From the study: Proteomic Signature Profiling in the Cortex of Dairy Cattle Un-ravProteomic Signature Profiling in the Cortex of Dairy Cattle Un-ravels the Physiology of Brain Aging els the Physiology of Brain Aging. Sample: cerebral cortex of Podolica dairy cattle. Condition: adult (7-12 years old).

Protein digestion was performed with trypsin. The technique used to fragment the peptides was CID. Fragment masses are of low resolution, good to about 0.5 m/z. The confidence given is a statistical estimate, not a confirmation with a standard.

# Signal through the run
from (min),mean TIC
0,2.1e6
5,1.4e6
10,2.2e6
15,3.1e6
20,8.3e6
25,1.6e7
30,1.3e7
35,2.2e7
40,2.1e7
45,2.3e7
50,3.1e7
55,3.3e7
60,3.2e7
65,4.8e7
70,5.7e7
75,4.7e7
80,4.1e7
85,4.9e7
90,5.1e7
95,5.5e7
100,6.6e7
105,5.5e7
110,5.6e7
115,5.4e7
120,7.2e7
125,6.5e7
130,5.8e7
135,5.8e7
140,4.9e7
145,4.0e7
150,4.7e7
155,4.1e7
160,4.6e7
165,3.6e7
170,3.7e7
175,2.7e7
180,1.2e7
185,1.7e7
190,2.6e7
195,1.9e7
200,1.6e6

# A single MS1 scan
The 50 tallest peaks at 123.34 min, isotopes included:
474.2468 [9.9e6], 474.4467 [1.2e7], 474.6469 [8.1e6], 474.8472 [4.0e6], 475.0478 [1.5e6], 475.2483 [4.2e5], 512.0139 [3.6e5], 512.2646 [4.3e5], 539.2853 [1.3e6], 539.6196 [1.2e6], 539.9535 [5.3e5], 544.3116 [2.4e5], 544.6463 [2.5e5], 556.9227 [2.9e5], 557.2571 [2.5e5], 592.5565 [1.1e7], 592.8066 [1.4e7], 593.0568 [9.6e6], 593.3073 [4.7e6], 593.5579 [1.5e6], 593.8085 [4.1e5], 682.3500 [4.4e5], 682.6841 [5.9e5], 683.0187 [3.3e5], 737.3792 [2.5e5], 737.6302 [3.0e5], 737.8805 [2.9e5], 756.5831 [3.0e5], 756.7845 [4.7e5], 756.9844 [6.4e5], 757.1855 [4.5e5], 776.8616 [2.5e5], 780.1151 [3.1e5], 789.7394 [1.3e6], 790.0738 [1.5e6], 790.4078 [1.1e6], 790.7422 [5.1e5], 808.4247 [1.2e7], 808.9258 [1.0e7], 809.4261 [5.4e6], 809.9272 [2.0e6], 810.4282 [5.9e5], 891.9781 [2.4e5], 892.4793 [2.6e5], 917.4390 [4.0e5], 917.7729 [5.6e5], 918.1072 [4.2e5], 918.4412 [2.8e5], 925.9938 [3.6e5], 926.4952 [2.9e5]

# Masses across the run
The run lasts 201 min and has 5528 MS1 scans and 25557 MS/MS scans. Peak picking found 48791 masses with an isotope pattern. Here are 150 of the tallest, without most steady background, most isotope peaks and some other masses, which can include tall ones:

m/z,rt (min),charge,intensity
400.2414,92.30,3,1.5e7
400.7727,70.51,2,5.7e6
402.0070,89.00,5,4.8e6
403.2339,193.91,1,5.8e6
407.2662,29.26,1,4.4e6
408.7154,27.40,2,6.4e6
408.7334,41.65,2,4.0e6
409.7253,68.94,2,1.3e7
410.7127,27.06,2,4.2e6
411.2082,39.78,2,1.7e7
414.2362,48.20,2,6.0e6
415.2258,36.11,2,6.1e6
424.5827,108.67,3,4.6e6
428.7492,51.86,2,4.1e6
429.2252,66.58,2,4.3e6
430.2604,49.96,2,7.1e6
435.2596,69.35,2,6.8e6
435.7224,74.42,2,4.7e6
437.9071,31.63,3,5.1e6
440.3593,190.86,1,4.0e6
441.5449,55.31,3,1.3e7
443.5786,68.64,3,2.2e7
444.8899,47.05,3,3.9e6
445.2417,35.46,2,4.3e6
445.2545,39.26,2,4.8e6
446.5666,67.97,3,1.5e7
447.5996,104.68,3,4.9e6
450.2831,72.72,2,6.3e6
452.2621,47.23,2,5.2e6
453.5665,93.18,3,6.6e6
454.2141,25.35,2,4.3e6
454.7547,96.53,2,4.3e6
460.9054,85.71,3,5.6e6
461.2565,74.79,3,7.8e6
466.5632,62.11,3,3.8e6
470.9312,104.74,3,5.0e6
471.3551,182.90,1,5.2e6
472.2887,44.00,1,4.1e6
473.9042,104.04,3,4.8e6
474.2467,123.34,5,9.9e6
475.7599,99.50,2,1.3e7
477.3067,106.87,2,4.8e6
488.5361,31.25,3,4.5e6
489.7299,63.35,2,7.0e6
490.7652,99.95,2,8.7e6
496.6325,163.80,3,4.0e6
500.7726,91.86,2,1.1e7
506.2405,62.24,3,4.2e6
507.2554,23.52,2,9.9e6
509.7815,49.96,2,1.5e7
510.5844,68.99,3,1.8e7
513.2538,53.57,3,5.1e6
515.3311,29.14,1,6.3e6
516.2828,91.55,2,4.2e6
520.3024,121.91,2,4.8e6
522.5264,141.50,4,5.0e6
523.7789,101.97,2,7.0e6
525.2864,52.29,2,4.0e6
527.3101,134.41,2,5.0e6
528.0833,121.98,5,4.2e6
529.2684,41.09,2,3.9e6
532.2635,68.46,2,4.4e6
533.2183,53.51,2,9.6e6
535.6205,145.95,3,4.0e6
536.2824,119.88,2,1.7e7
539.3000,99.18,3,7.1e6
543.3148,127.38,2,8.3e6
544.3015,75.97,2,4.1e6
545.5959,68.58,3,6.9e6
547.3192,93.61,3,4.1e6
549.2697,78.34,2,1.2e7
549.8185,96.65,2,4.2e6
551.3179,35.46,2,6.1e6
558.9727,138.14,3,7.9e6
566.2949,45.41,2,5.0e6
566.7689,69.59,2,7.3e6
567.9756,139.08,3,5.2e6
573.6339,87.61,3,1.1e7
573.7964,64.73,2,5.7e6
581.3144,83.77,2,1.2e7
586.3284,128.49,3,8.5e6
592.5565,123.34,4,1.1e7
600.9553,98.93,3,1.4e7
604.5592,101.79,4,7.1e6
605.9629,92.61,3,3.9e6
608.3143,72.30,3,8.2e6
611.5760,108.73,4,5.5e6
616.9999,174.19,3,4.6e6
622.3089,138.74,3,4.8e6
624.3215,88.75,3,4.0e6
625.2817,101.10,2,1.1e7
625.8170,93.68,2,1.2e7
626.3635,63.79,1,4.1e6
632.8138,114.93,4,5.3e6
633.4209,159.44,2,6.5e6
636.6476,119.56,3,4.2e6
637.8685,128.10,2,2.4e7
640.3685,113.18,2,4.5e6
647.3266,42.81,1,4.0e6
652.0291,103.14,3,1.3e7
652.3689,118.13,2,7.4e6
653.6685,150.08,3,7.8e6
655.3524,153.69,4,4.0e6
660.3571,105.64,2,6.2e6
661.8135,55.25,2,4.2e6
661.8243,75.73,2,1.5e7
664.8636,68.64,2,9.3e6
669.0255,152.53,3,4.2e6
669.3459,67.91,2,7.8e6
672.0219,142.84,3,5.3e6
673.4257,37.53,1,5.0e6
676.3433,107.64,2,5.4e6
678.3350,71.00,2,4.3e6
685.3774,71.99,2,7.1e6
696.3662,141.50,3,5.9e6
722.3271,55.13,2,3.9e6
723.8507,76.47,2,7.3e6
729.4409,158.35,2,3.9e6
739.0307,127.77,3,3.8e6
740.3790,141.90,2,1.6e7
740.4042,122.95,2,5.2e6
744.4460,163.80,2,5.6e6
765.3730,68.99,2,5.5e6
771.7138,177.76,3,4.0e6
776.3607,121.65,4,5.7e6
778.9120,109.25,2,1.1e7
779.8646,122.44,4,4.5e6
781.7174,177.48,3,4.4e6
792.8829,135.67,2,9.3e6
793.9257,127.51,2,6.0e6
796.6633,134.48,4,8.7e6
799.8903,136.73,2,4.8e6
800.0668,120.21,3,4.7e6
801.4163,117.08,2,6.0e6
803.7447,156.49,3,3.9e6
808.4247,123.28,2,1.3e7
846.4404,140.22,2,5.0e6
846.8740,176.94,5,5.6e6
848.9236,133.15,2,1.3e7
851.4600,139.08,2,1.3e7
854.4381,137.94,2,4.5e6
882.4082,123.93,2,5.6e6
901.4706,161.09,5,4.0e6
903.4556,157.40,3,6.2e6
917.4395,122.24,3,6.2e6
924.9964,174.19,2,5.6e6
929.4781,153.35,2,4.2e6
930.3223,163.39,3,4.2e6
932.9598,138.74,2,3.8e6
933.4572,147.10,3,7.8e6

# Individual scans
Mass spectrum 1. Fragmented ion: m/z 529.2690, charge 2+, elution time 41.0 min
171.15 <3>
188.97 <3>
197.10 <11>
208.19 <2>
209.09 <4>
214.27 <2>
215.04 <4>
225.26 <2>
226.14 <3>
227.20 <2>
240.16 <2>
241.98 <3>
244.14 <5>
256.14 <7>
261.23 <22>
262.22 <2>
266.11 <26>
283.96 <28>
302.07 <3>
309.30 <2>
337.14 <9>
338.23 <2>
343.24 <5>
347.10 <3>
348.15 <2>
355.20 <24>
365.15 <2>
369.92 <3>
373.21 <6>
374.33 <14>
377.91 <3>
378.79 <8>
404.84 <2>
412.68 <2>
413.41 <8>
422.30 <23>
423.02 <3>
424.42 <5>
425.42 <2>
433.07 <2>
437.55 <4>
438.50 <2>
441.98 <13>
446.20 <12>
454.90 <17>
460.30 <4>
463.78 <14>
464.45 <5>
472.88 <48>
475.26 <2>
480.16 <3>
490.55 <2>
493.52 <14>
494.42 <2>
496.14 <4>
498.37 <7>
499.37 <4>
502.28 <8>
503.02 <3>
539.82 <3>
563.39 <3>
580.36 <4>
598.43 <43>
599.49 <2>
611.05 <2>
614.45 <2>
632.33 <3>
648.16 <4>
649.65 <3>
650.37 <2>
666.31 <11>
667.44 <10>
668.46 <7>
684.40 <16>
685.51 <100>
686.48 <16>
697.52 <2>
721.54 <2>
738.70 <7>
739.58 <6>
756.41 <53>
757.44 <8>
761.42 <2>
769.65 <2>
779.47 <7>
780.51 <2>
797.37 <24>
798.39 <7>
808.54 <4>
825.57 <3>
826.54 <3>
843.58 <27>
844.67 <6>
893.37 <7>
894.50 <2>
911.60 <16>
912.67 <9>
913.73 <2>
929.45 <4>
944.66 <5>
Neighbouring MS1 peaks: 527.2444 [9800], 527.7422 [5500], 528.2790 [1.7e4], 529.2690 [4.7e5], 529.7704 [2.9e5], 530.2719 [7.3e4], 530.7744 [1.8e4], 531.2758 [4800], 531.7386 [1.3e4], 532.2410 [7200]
Assignment: [Acetyl]-ATSASSHLNK (confidence 99%)
Identified fragments:
* 261.23 = y2
* 374.33 = y3
* 598.43 = y5
* 685.51 = y6
* 756.41 = y7
* 843.58 = y8
* 422.30 = y8++
* 944.66 = y9
* 472.88 = y9++
* 373.21 = b4
* 460.30 = b5
* 684.40 = b7
* 797.37 = b8
* 911.60 = b9
* 493.52 = y4-H2O
* 580.36 = y5-H2O
* 825.57 = y8-H2O
* 197.10 = b2-H2O
* 355.20 = b4-H2O
* 666.31 = b7-H2O
* 779.47 = b8-H2O
* 599.49 = y5 13C
* 686.48 = y6 13C
* 757.44 = y7 13C
* 780.51 = b8-H2O 13C
* 798.39 = b8 13C
* 844.67 = y8 13C
* 912.67 = b9 13C

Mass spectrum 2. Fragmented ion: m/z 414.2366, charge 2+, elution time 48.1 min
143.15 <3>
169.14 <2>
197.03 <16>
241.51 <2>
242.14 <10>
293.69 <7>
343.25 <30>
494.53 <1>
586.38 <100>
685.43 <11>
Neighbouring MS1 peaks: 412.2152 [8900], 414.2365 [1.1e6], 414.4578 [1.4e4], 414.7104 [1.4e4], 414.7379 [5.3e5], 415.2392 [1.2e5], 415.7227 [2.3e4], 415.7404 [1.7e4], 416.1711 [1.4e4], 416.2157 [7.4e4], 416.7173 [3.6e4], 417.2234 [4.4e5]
Assignment: AAVPDAVGK (confidence 90%)
Identified fragments:
* 586.38 = y6
* 293.69 = y6++
* 685.43 = y7
* 343.25 = y7++
* 143.15 = b2
* 242.14 = b3

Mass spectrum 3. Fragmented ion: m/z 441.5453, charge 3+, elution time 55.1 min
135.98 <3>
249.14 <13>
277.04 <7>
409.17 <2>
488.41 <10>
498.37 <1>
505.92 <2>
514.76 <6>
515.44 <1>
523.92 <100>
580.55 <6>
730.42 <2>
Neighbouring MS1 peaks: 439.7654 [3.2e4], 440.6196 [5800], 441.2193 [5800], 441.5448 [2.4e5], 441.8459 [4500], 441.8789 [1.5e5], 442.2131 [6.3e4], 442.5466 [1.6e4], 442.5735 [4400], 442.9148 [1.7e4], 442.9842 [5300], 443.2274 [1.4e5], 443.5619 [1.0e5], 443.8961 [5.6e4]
Assignment: YLASASTMDHAR (confidence 99%)
Identified fragments:
* 498.37 = y4
* 730.42 = y6
* 409.17 = y7++
* 488.41 = y9++
* 523.92 = y10++
* 580.55 = y11++
* 277.04 = b2
* 514.76 = y10-H2O++
* 249.14 = a2

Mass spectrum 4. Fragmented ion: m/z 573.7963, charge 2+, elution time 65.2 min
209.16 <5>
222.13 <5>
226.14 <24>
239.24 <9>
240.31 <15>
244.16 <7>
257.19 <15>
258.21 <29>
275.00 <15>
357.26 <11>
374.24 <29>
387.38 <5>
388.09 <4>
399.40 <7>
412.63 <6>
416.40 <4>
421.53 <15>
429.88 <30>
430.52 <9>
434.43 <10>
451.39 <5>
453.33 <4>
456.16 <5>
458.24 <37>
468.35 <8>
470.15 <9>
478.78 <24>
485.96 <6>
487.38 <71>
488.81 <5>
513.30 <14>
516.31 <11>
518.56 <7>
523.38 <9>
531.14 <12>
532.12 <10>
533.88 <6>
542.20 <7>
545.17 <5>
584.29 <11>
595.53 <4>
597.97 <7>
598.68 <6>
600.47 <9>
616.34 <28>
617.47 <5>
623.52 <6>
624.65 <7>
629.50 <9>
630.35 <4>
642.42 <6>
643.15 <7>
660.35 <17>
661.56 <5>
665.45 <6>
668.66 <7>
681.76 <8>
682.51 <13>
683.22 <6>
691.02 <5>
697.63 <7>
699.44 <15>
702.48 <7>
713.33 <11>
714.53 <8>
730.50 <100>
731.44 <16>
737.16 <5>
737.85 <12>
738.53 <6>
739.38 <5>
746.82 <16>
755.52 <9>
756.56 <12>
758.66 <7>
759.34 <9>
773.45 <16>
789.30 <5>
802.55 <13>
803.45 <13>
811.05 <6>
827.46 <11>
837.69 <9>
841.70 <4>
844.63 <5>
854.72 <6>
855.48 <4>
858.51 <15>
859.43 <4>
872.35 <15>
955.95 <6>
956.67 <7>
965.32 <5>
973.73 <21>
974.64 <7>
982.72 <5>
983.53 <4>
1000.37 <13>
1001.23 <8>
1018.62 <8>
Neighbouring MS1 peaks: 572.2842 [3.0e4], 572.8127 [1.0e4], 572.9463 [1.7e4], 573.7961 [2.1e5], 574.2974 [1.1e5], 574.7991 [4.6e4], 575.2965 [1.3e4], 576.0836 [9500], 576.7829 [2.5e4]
Assignment: [Acetyl]-MDKNELVQK (confidence 99%)
Identified fragments:
* 374.24 = y3
* 487.38 = y4
* 616.34 = y5
* 730.50 = y6
* 858.51 = y7
* 429.88 = y7++
* 973.73 = y8
* 531.14 = b4
* 660.35 = b5
* 773.45 = b6
* 872.35 = b7
* 1000.37 = b8
* 257.19 = y2-H2O
* 258.21 = y2-NH3
* 513.30 = b4-H2O
* 642.42 = b5-H2O
* 617.47 = y5 13C
* 731.44 = y6 13C
* 859.43 = y7 13C
* 974.64 = y8 13C
* 1001.23 = b8 13C

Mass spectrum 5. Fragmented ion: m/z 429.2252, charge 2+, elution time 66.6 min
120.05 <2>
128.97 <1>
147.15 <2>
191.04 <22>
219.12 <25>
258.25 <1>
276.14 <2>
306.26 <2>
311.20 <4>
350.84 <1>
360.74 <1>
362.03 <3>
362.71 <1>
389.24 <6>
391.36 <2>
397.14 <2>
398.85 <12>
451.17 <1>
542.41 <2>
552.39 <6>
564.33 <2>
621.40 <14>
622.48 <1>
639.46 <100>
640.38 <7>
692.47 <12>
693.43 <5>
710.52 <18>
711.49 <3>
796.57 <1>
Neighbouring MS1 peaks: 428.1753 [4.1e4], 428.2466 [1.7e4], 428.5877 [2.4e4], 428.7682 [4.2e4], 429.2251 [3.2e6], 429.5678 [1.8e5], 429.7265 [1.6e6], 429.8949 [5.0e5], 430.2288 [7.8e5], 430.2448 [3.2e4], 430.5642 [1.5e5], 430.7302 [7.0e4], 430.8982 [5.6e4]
Assignment: FASYIEK (confidence 99%)
Identified fragments:
* 276.14 = y2
* 389.24 = y3
* 552.39 = y4
* 639.46 = y5
* 710.52 = y6
* 219.12 = b2
* 306.26 = b3
* 621.40 = y5-H2O
* 311.20 = y5-H2O++
* 692.47 = y6-H2O
* 191.04 = a2
* 640.38 = y5 13C

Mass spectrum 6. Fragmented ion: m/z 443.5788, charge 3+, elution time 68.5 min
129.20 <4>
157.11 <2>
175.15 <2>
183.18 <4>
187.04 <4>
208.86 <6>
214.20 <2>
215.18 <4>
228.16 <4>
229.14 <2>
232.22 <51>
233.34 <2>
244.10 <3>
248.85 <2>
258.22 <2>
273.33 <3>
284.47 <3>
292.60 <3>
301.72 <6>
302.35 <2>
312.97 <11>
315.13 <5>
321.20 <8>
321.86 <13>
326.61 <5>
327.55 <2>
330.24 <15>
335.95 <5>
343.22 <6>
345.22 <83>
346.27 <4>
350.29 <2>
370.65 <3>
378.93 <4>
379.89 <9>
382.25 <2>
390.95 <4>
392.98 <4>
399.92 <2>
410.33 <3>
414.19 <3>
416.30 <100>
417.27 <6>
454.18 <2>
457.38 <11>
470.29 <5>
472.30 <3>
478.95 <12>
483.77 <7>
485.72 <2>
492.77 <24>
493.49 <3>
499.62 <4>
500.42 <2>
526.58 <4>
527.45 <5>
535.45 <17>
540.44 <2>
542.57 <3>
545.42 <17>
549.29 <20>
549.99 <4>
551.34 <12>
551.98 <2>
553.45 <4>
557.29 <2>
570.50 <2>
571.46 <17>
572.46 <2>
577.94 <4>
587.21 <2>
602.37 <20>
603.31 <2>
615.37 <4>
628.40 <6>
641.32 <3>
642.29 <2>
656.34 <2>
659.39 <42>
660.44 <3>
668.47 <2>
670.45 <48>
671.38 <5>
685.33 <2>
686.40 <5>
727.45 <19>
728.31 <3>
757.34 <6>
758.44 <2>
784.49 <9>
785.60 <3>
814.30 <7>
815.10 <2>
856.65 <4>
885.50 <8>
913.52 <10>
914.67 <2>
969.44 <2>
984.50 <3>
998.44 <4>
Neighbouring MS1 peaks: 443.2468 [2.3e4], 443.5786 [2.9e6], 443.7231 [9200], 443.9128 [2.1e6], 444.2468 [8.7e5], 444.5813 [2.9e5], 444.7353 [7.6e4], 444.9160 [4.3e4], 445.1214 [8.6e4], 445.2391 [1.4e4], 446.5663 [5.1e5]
Assignment: VKVDEVGGEALGR (confidence 99%)
Identified fragments:
* 175.15 = y1
* 232.22 = y2
* 345.22 = y3
* 416.30 = y4
* 545.42 = y5
* 602.37 = y6
* 301.72 = y6++
* 659.39 = y7
* 330.24 = y7++
* 379.89 = y8++
* 551.34 = y11++
* 615.37 = y12++
* 228.16 = b2
* 571.46 = b5
* 670.45 = b6
* 727.45 = b7
* 784.49 = b8
* 913.52 = b9
* 457.38 = b9++
* 549.29 = b11++
* 577.94 = b12++
* 214.20 = y2-H2O
* 215.18 = y2-NH3
* 321.20 = y7-H2O++
* 492.77 = b10++ or y10-H2O++
* 417.27 = y4 13C
* 572.46 = b5 13C
* 603.31 = y6 13C
* 660.44 = y7 13C
* 671.38 = b6 13C
* 728.31 = b7 13C
* 785.60 = b8 13C
* 914.67 = b9 13C

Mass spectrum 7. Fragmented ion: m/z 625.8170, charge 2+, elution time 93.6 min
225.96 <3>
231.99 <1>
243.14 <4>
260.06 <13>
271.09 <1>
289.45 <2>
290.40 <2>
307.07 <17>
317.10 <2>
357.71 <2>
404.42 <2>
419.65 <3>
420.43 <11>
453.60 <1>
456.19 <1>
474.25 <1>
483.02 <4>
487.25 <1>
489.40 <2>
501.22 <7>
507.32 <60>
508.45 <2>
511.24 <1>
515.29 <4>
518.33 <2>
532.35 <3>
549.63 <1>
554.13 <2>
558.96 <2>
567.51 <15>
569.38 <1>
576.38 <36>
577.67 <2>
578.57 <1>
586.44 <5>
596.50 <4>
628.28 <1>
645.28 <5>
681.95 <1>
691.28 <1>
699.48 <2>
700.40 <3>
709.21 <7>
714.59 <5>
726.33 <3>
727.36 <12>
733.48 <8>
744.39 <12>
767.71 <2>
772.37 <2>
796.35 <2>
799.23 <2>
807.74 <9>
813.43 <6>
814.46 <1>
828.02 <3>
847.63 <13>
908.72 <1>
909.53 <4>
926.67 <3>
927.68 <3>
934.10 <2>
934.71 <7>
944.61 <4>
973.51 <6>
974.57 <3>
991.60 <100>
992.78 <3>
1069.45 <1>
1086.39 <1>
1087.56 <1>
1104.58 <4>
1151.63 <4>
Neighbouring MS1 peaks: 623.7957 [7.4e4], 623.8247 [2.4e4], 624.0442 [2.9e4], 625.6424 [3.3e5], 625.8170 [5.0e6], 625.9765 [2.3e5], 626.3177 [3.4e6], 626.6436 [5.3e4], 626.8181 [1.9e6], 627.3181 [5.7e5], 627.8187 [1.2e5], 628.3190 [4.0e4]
Assignment: VC[Carbamidomethyl]GSNLLSIC[Carbamidomethyl]K (confidence 99%)
Identified fragments:
* 307.07 = y2
* 420.43 = y3
* 507.32 = y4
* 733.48 = y6
* 847.63 = y7
* 934.71 = y8
* 991.60 = y9
* 1151.63 = y10
* 576.38 = y10++
* 260.06 = b2
* 317.10 = b3
* 744.39 = b7
* 944.61 = b9
* 1104.58 = b10
* 489.40 = y4-H2O
* 973.51 = y9-H2O
* 567.51 = y10-H2O++
* 243.14 = b2-NH3
* 501.22 = b5-NH3
* 726.33 = b7-H2O
* 727.36 = b7-NH3
* 813.43 = b8-H2O
* 926.67 = b9-H2O
* 508.45 = y4 13C
* 992.78 = y9 13C

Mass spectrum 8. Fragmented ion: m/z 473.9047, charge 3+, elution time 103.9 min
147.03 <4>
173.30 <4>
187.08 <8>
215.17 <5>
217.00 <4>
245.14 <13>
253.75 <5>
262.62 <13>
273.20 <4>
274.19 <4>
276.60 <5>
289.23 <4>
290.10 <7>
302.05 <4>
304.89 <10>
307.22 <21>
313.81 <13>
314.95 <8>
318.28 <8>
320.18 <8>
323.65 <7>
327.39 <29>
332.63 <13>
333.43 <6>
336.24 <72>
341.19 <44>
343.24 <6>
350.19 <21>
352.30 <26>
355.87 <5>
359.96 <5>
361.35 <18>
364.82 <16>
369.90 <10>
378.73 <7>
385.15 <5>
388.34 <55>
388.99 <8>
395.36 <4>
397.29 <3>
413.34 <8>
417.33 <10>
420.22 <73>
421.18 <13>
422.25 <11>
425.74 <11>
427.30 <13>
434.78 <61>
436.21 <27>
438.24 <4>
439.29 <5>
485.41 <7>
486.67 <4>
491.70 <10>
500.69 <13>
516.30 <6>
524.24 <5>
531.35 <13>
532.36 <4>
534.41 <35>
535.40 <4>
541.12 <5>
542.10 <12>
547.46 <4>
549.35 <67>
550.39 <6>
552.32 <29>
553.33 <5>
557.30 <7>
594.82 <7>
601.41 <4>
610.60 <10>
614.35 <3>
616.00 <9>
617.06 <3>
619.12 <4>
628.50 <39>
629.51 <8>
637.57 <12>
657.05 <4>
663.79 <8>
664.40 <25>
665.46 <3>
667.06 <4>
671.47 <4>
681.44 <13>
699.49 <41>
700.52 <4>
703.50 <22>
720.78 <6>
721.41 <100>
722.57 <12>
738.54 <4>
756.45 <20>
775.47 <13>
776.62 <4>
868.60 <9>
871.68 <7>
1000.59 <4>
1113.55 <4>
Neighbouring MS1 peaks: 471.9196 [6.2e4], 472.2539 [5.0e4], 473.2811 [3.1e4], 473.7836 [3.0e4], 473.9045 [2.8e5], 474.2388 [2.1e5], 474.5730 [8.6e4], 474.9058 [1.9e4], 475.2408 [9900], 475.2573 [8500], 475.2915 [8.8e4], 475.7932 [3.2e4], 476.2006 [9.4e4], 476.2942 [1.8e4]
Assignment: SLHTLFGDELC[Carbamidomethyl]K (confidence 99%)
Identified fragments:
* 307.22 = y2
* 420.22 = y3
* 549.35 = y4
* 664.40 = y5
* 721.41 = y6
* 361.35 = y6++
* 868.60 = y7
* 434.78 = y7++
* 542.10 = y9++
* 610.60 = y10++
* 667.06 = y11++
* 439.29 = b4
* 552.32 = b5
* 699.49 = b6
* 350.19 = b6++
* 756.45 = b7
* 378.73 = b7++
* 436.21 = b8++
* 1000.59 = b9
* 500.69 = b9++
* 1113.55 = b10
* 557.30 = b10++
* 637.57 = b11++
* 289.23 = y2-H2O
* 531.35 = y4-H2O
* 352.30 = y6-H2O++
* 425.74 = y7-H2O++
* 320.18 = b3-H2O
* 534.41 = b5-H2O
* 681.44 = b6-H2O
* 341.19 = b6-H2O++
* 369.90 = b7-H2O++
* 427.30 = b8-H2O++
* 628.50 = b11-H2O++
* 491.70 = y8++ or b9-H2O++
* 421.18 = y3 13C
* 535.40 = b5-H2O 13C
* 550.39 = y4 13C
* 553.33 = b5 13C
* 665.46 = y5 13C
* 700.52 = b6 13C
* 722.57 = y6 13C

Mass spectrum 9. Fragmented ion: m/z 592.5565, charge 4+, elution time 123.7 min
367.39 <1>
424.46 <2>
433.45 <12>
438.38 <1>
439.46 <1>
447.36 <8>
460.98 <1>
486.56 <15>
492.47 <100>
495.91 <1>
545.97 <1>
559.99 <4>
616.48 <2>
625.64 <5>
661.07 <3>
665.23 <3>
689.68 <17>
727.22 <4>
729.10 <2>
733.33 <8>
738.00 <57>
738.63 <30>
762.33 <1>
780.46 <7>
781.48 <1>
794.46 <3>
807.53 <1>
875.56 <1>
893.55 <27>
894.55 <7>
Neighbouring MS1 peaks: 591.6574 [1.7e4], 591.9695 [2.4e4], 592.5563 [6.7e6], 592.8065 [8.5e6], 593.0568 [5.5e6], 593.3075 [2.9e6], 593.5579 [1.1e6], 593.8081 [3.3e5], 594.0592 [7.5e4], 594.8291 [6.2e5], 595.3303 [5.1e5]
Assignment: AVEHLDDLPGALSELSDLHAHK (confidence 99%)
Identified fragments:
* 625.64 = y11++
* 661.07 = y12++
* 689.68 = y13++
* 738.00 = y14++
* 794.46 = y15++
* 733.33 = y20+++
* 780.46 = b7
* 893.55 = b8
* 447.36 = b8++
* 559.99 = b11++
* 729.10 = y14-H2O++
* 492.47 = y4 or y14+++
* 781.48 = b7 13C
* 894.55 = b8 13C

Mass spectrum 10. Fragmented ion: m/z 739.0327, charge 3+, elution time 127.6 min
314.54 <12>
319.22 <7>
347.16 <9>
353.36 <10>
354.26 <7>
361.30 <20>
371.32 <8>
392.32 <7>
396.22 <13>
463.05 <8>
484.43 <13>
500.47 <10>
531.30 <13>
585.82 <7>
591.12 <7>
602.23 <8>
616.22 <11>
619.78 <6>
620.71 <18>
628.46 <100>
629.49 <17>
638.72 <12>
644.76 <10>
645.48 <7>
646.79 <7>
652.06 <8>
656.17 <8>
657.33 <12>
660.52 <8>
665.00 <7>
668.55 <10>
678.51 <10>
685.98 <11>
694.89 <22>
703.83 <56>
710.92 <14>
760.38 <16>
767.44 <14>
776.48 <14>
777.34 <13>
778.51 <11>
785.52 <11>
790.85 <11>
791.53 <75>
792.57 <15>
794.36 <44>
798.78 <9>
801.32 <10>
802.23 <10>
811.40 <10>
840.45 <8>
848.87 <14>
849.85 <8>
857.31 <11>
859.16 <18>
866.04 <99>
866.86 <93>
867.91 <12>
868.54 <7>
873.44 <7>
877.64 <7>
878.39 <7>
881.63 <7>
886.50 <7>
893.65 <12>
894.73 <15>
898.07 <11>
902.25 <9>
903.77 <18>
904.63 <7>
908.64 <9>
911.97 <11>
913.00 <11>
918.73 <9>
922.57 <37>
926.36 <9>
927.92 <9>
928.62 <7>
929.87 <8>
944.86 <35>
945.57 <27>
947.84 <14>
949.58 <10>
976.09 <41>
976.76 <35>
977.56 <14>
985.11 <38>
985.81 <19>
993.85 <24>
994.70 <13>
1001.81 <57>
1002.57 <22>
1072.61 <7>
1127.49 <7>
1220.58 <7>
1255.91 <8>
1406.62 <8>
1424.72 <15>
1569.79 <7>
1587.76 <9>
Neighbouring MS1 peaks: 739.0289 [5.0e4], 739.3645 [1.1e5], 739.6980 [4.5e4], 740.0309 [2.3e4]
Assignment: DLYANTVLSGGTTMYPGIADR (confidence 99%)
Identified fragments:
* 361.30 = y3
* 531.30 = y5
* 628.46 = y6
* 791.53 = y7
* 922.57 = y8
* 619.78 = y12++
* 392.32 = b3
* 678.51 = b6
* 1424.72 = b14
* 1587.76 = b15
* 794.36 = b15++
* 927.92 = b18++
* 1220.58 = y12-H2O
* 985.11 = y19-H2O++
* 873.44 = b8-NH3
* 703.83 = b14-H2O++
* 1569.79 = b15-H2O
* 785.52 = b15-H2O++
* 949.58 = a9
* 760.38 = b7-NH3 or y15-H2O++
* 629.49 = y6 13C
* 792.57 = y7 13C

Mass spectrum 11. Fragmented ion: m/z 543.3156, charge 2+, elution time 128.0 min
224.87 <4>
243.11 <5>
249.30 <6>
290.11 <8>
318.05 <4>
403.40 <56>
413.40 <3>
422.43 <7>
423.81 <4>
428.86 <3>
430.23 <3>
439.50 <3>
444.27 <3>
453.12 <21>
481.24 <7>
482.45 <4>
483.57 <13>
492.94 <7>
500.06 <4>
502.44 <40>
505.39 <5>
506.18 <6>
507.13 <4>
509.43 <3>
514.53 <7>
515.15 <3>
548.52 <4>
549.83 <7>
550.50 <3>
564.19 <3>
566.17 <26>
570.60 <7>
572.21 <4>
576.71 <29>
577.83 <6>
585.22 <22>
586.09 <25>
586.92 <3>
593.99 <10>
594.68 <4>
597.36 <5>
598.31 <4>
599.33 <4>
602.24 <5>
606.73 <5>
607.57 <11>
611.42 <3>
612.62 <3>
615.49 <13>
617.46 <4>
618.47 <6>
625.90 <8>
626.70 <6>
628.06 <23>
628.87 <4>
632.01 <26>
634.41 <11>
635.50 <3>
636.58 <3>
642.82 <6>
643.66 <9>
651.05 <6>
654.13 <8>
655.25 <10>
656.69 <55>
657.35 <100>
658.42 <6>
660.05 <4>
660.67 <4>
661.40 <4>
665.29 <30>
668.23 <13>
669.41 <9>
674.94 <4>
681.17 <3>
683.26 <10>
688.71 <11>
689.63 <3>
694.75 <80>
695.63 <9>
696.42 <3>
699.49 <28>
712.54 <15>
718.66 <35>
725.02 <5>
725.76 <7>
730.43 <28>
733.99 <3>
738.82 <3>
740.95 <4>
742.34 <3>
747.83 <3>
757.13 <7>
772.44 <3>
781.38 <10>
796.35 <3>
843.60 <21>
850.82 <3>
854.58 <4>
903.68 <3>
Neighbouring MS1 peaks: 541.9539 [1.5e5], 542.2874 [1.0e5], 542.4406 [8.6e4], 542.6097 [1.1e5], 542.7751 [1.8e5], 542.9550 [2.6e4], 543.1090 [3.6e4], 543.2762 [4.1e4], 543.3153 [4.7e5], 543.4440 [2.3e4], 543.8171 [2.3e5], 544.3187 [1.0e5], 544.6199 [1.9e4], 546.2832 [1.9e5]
Assignment: EIIDLVLDR (confidence 50%); else ELIDLVLDR (confidence 50%)
Leucine and isoleucine cannot be told apart here.
Identified fragments for the leading candidate:
* 290.11 = y2
* 403.40 = y3
* 502.44 = y4
* 615.49 = y5
* 730.43 = y6
* 843.60 = y7
* 712.54 = y6-H2O

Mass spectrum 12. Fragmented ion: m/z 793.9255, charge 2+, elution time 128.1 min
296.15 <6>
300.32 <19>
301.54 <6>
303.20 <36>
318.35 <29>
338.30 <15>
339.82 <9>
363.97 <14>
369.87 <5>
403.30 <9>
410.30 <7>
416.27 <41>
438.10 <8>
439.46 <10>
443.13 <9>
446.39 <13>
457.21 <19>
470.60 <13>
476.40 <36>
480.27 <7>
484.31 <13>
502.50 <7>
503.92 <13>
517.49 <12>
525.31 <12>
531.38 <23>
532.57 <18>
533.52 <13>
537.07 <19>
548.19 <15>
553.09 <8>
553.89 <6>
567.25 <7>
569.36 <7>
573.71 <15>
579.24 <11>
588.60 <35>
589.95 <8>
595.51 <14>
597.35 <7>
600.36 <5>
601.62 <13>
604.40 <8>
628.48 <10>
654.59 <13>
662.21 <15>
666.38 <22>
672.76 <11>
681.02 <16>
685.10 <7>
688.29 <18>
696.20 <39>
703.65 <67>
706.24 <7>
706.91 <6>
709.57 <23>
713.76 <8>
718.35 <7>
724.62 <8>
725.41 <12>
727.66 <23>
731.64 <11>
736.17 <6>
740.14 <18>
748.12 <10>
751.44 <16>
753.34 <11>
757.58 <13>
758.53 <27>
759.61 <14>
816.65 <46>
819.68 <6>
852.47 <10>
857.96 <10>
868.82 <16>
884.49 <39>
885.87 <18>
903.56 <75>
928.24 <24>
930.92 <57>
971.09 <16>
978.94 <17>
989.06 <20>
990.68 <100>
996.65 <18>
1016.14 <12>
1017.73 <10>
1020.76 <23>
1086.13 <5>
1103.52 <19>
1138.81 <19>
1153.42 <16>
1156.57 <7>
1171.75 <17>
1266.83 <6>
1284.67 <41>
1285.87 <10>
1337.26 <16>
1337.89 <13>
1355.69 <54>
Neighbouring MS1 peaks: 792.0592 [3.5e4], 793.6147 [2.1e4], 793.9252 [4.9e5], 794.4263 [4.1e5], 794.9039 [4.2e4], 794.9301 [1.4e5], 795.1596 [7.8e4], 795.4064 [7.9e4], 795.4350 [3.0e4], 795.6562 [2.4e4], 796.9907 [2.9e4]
Assignment: LAVEALSSLDGDLAGR (confidence 99%)
Identified fragments:
* 303.20 = y3
* 416.27 = y4
* 531.38 = y5
* 588.60 = y6
* 703.65 = y7
* 816.65 = y8
* 903.56 = y9
* 990.68 = y10
* 1103.52 = y11
* 484.31 = b5
* 597.35 = b6
* 884.49 = b9
* 1171.75 = b12
* 1284.67 = b13
* 1355.69 = b14
* 1156.57 = y12-H2O
* 666.38 = b7-H2O
* 1266.83 = b13-H2O
* 569.36 = a6

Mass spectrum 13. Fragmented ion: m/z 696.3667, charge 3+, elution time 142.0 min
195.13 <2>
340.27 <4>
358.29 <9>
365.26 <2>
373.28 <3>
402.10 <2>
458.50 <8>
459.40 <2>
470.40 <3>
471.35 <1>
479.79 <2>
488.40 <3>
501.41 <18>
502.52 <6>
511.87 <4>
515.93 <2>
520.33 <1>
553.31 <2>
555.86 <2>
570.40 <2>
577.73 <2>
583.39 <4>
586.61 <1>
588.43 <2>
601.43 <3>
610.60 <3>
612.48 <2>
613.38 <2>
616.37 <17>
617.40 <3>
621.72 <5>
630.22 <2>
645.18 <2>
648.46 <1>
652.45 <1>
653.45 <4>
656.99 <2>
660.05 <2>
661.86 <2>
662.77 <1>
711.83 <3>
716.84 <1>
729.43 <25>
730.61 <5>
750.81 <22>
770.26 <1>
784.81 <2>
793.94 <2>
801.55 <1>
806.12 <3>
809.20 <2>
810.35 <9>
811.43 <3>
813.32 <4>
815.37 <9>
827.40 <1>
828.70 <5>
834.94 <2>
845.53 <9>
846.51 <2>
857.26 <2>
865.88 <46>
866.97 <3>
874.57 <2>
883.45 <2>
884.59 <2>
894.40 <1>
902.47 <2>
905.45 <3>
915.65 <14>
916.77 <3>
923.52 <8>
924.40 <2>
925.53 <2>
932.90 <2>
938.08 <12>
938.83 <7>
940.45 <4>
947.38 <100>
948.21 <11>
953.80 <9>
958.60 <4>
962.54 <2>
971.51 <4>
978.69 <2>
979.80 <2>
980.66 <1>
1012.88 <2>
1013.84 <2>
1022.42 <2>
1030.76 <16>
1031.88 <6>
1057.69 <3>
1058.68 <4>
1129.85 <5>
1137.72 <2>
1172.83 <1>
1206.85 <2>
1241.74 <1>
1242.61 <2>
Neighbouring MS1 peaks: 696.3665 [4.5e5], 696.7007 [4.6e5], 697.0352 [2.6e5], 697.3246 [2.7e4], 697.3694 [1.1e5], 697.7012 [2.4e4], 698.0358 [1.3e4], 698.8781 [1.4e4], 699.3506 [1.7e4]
Assignment: GHYTEGAELVDSVLDVVRK (confidence 99%)
Identified fragments:
* 501.41 = y4
* 616.37 = y5
* 729.43 = y6
* 828.70 = y7
* 915.65 = y8
* 1030.76 = y9
* 1129.85 = y10
* 750.81 = y14++
* 815.37 = y15++
* 865.88 = y16++
* 947.38 = y17++
* 358.29 = b3
* 588.43 = b5
* 845.53 = b8
* 958.60 = b9
* 1057.69 = b10
* 806.12 = y15-H2O++
* 938.08 = y17-H2O++
* 340.27 = b3-H2O
* 502.52 = y4 13C
* 730.61 = y6 13C
* 846.51 = b8 13C
* 916.77 = y8 13C
* 1031.88 = y9 13C

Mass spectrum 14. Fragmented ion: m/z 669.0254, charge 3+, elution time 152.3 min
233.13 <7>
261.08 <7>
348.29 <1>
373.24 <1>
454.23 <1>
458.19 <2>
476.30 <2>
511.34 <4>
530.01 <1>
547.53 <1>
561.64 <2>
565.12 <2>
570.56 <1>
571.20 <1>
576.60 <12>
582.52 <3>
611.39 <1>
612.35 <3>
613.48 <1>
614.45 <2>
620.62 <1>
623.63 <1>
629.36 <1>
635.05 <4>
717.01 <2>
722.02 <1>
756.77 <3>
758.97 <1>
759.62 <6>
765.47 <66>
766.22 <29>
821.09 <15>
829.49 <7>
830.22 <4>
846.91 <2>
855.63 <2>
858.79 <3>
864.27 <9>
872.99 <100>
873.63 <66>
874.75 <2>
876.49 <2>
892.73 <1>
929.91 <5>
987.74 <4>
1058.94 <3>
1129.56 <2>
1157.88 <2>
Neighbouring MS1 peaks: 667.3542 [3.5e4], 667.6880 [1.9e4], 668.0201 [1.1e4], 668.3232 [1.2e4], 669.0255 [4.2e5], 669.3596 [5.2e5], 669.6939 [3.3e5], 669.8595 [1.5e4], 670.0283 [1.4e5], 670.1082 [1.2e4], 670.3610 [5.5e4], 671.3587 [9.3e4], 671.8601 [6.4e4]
Assignment: FLSQPFQVAEVFTGHLGK (confidence 99%)
Identified fragments:
* 511.34 = y5
* 612.35 = y6
* 759.62 = y7
* 858.79 = y8
* 987.74 = y9
* 765.47 = y14++
* 829.49 = y15++
* 872.99 = y16++
* 582.52 = y16+++
* 261.08 = b2
* 476.30 = b4
* 864.27 = y16-H2O++
* 576.60 = y16-H2O+++
* 233.13 = a2
* 613.48 = y6 13C

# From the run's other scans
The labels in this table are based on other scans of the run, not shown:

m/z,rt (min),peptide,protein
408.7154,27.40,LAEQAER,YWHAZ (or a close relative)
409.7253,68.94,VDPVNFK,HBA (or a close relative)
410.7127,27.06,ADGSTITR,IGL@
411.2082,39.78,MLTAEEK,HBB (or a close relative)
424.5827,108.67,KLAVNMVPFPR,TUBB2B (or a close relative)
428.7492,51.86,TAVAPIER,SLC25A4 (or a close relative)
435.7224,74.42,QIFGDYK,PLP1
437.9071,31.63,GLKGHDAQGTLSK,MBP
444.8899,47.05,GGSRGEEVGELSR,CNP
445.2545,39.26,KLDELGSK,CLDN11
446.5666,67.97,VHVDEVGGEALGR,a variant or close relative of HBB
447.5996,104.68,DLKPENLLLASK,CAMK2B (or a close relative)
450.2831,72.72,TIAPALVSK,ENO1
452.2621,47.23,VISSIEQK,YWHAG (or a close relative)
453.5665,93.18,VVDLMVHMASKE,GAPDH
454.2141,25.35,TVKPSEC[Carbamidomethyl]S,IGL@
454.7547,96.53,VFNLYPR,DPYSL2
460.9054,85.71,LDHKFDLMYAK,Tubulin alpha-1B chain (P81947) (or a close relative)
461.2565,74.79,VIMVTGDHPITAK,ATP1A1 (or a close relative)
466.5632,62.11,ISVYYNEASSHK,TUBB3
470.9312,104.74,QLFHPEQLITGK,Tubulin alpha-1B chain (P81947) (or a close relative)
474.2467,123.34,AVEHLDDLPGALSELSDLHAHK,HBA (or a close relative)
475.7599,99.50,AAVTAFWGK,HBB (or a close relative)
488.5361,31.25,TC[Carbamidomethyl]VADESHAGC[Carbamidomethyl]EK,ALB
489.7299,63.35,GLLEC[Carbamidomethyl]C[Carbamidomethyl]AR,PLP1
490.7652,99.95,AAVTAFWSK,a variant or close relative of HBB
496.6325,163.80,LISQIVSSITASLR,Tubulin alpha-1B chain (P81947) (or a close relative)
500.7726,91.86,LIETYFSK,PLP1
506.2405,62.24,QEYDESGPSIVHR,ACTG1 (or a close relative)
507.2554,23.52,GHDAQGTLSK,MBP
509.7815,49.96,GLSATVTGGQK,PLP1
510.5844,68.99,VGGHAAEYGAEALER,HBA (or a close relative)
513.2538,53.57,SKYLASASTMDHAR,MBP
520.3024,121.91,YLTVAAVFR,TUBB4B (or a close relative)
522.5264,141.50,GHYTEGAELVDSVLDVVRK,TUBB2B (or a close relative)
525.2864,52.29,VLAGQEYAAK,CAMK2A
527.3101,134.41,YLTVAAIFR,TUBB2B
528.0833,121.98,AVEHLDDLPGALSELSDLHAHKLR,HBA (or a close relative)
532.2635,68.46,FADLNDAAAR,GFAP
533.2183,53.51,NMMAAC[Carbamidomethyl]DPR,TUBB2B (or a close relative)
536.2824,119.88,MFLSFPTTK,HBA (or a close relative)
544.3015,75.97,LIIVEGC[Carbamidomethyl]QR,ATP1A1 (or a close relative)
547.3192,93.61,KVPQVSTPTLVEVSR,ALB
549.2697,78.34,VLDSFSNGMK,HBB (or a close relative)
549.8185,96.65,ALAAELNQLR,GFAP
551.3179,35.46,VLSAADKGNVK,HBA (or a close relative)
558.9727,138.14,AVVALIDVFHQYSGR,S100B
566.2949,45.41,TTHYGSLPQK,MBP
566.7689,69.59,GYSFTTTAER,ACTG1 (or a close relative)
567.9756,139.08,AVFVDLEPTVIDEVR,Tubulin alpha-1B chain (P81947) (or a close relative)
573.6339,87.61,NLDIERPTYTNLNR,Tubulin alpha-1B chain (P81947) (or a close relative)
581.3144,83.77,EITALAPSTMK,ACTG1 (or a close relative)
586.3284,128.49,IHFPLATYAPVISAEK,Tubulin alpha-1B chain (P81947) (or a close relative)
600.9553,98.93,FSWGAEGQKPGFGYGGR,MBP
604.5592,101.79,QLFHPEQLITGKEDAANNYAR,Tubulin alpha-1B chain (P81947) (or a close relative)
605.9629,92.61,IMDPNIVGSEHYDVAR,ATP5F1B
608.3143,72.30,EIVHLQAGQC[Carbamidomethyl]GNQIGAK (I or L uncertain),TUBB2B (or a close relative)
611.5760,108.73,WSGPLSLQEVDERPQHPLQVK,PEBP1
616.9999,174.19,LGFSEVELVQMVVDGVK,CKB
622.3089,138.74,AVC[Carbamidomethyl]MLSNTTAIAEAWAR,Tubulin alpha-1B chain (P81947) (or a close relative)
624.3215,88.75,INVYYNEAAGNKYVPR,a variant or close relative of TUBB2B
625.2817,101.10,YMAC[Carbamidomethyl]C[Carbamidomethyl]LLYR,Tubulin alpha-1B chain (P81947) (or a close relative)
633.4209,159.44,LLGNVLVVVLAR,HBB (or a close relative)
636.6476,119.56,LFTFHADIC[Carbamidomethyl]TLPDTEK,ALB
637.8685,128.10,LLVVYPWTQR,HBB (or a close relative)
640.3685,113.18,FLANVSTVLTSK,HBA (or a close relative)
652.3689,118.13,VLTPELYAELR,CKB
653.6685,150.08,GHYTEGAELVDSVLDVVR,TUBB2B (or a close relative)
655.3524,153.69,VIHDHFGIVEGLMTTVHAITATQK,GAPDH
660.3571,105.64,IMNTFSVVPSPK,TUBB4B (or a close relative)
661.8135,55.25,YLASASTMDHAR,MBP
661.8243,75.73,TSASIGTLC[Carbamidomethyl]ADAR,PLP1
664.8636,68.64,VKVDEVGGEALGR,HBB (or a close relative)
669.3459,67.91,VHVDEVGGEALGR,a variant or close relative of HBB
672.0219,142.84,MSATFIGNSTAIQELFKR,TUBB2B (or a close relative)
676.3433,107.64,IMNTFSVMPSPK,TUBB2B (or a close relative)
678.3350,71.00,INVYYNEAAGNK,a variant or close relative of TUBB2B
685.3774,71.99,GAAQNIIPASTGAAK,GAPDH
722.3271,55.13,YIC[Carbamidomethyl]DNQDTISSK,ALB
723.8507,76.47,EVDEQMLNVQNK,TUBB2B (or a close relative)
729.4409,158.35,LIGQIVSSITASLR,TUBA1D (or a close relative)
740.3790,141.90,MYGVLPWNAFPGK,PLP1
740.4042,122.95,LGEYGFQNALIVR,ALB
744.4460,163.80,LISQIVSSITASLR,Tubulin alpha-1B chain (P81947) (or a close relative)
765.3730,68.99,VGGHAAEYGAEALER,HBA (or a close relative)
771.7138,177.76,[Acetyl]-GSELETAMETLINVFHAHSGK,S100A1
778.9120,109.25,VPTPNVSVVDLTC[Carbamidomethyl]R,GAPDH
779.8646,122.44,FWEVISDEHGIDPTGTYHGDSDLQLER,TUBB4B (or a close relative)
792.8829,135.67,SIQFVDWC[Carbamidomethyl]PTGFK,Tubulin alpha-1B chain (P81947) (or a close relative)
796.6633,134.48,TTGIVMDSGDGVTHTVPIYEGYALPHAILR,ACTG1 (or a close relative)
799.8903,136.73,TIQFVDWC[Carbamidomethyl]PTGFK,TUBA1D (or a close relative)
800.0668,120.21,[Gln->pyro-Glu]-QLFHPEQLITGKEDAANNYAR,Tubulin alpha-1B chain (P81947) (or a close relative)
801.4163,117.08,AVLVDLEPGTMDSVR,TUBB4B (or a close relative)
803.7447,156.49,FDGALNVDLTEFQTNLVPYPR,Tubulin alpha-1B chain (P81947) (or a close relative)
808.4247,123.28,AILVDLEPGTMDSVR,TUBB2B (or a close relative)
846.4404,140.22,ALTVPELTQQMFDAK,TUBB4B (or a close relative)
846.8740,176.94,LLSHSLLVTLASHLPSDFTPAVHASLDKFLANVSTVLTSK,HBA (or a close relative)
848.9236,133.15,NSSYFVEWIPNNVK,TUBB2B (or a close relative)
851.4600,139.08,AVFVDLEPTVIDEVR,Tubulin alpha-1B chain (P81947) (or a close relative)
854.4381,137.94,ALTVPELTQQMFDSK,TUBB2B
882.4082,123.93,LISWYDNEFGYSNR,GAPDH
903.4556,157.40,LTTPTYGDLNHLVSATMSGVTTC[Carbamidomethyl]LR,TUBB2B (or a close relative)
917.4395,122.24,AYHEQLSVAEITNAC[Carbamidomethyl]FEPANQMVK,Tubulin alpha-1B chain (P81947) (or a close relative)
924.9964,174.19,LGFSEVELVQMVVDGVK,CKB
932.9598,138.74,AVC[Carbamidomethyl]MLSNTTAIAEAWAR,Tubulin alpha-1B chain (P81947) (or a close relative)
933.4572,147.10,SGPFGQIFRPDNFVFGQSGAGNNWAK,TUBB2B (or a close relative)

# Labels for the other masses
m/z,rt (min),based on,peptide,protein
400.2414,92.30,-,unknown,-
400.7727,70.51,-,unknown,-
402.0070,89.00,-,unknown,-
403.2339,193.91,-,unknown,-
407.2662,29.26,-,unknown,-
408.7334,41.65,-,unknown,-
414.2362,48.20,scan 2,AAVPDAVGK,ATP1A1 (or a close relative)
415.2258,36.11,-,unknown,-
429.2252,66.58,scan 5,FASYIEK,GFAP
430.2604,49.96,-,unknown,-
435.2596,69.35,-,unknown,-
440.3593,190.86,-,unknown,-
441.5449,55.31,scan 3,YLASASTMDHAR,MBP
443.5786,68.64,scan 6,VKVDEVGGEALGR,HBB (or a close relative)
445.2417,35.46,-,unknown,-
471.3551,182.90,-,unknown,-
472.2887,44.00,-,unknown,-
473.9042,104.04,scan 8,SLHTLFGDELC[Carbamidomethyl]K,ALB
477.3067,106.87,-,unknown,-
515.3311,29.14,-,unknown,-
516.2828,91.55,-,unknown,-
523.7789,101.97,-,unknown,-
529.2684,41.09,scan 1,[Acetyl]-ATSASSHLNK,GLUL
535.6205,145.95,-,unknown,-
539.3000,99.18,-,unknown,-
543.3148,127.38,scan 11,EIIDLVLDR (I or L uncertain),Tubulin alpha-1B chain (P81947) (or a close relative)
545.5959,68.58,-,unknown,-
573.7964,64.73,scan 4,[Acetyl]-MDKNELVQK,YWHAZ
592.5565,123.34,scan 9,AVEHLDDLPGALSELSDLHAHK,HBA (or a close relative)
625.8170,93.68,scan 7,VC[Carbamidomethyl]GSNLLSIC[Carbamidomethyl]K,PLP1
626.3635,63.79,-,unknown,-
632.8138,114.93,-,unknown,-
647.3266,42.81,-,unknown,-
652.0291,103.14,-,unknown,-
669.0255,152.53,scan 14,FLSQPFQVAEVFTGHLGK,ATP5F1B
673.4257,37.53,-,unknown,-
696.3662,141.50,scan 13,GHYTEGAELVDSVLDVVRK,TUBB2B (or a close relative)
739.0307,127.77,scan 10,DLYANTVLSGGTTMYPGIADR,ACTG1 (or a close relative)
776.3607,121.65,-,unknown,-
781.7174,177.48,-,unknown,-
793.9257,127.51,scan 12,LAVEALSSLDGDLAGR,CKB
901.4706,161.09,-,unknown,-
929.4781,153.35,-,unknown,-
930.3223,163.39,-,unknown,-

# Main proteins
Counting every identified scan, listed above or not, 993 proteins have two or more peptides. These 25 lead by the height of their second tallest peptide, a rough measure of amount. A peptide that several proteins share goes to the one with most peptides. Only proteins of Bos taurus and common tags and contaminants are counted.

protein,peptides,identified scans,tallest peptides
"Hemoglobin subunit beta (HBB, P02070)",31,112,2.4e7 2.2e7 1.7e7
"Trypsin (P00761, Sus scrofa), a common contaminant",4,17,5.9e7 2.1e7 1.8e6
"Hemoglobin subunit alpha (HBA, P01966)",16,59,1.8e7 1.7e7 1.7e7
"Myelin proteolipid protein (PLP1, P04116)",12,45,1.6e7 1.5e7 1.5e7
"Myelin basic protein (MBP, P02687)",25,128,1.5e7 1.4e7 1.4e7
"Tubulin beta-2B chain (TUBB2B, Q6B856)",42,169,1.4e7 1.3e7 1.3e7
"Actin, cytoplasmic 2 (ACTG1, P63258)",28,114,1.5e7 1.3e7 1.2e7
Tubulin alpha-1B chain (P81947) (or a close relative),36,130,1.3e7 1.2e7 1.1e7
"Glyceraldehyde-3-phosphate dehydrogenase (GAPDH, P10096)",28,81,1.1e7 7.1e6 6.6e6
"14-3-3 protein zeta/delta (YWHAZ, P63103)",28,53,8.0e6 6.4e6 5.7e6
"Sodium/potassium-transporting ATPase subunit alpha-1 (ATP1A1, Q08DA1)",49,82,7.8e6 6.0e6 4.1e6
"Creatine kinase B-type (CKB, Q5EA61)",30,77,7.4e6 6.0e6 5.6e6
"Tubulin beta-4B chain (TUBB4B, Q3MHM5)",10,28,6.2e6 6.0e6 5.0e6
"Albumin (ALB, P02769)",62,112,6.4e6 5.2e6 5.0e6
"Dihydropyrimidinase-related protein 2 (DPYSL2, O02675)",37,79,6.7e6 5.2e6 4.9e6
"Glial fibrillary acidic protein (GFAP, Q28115)",52,81,4.4e6 4.3e6 4.2e6
"Guanine nucleotide-binding protein G(o) subunit alpha (GNAO1, P08239)",27,50,8.1e6 4.2e6 2.8e6
"Immunoglobulin light chain, lambda gene cluster (IGL@, Q1RMN8)",14,32,4.3e6 4.2e6 3.6e6
"Phosphatidylethanolamine-binding protein 1 (PEBP1, P13696)",19,30,5.5e6 4.0e6 3.6e6
"2',3'-cyclic-nucleotide 3'-phosphodiesterase (CNP, P06623)",37,72,5.5e6 3.9e6 3.3e6
"ATP synthase F(1) complex catalytic subunit beta, mitochondrial (ATP5F1B, P00829)",32,59,4.2e6 3.9e6 2.5e6
"Tubulin alpha-1D chain (TUBA1D, Q2HJ86)",5,10,4.8e6 3.9e6 1.0e5
"Tubulin beta-3 chain (TUBB3, Q2T9S0)",16,38,4.1e6 3.8e6 2.8e6
"Ubiquitin carboxyl-terminal hydrolase isozyme L1 (UCHL1, P23356)",15,32,4.1e6 3.8e6 3.8e6
"Calcium/calmodulin-dependent protein kinase type II subunit beta (CAMK2B, Q3MHJ9)",25,35,4.9e6 3.5e6 1.9e6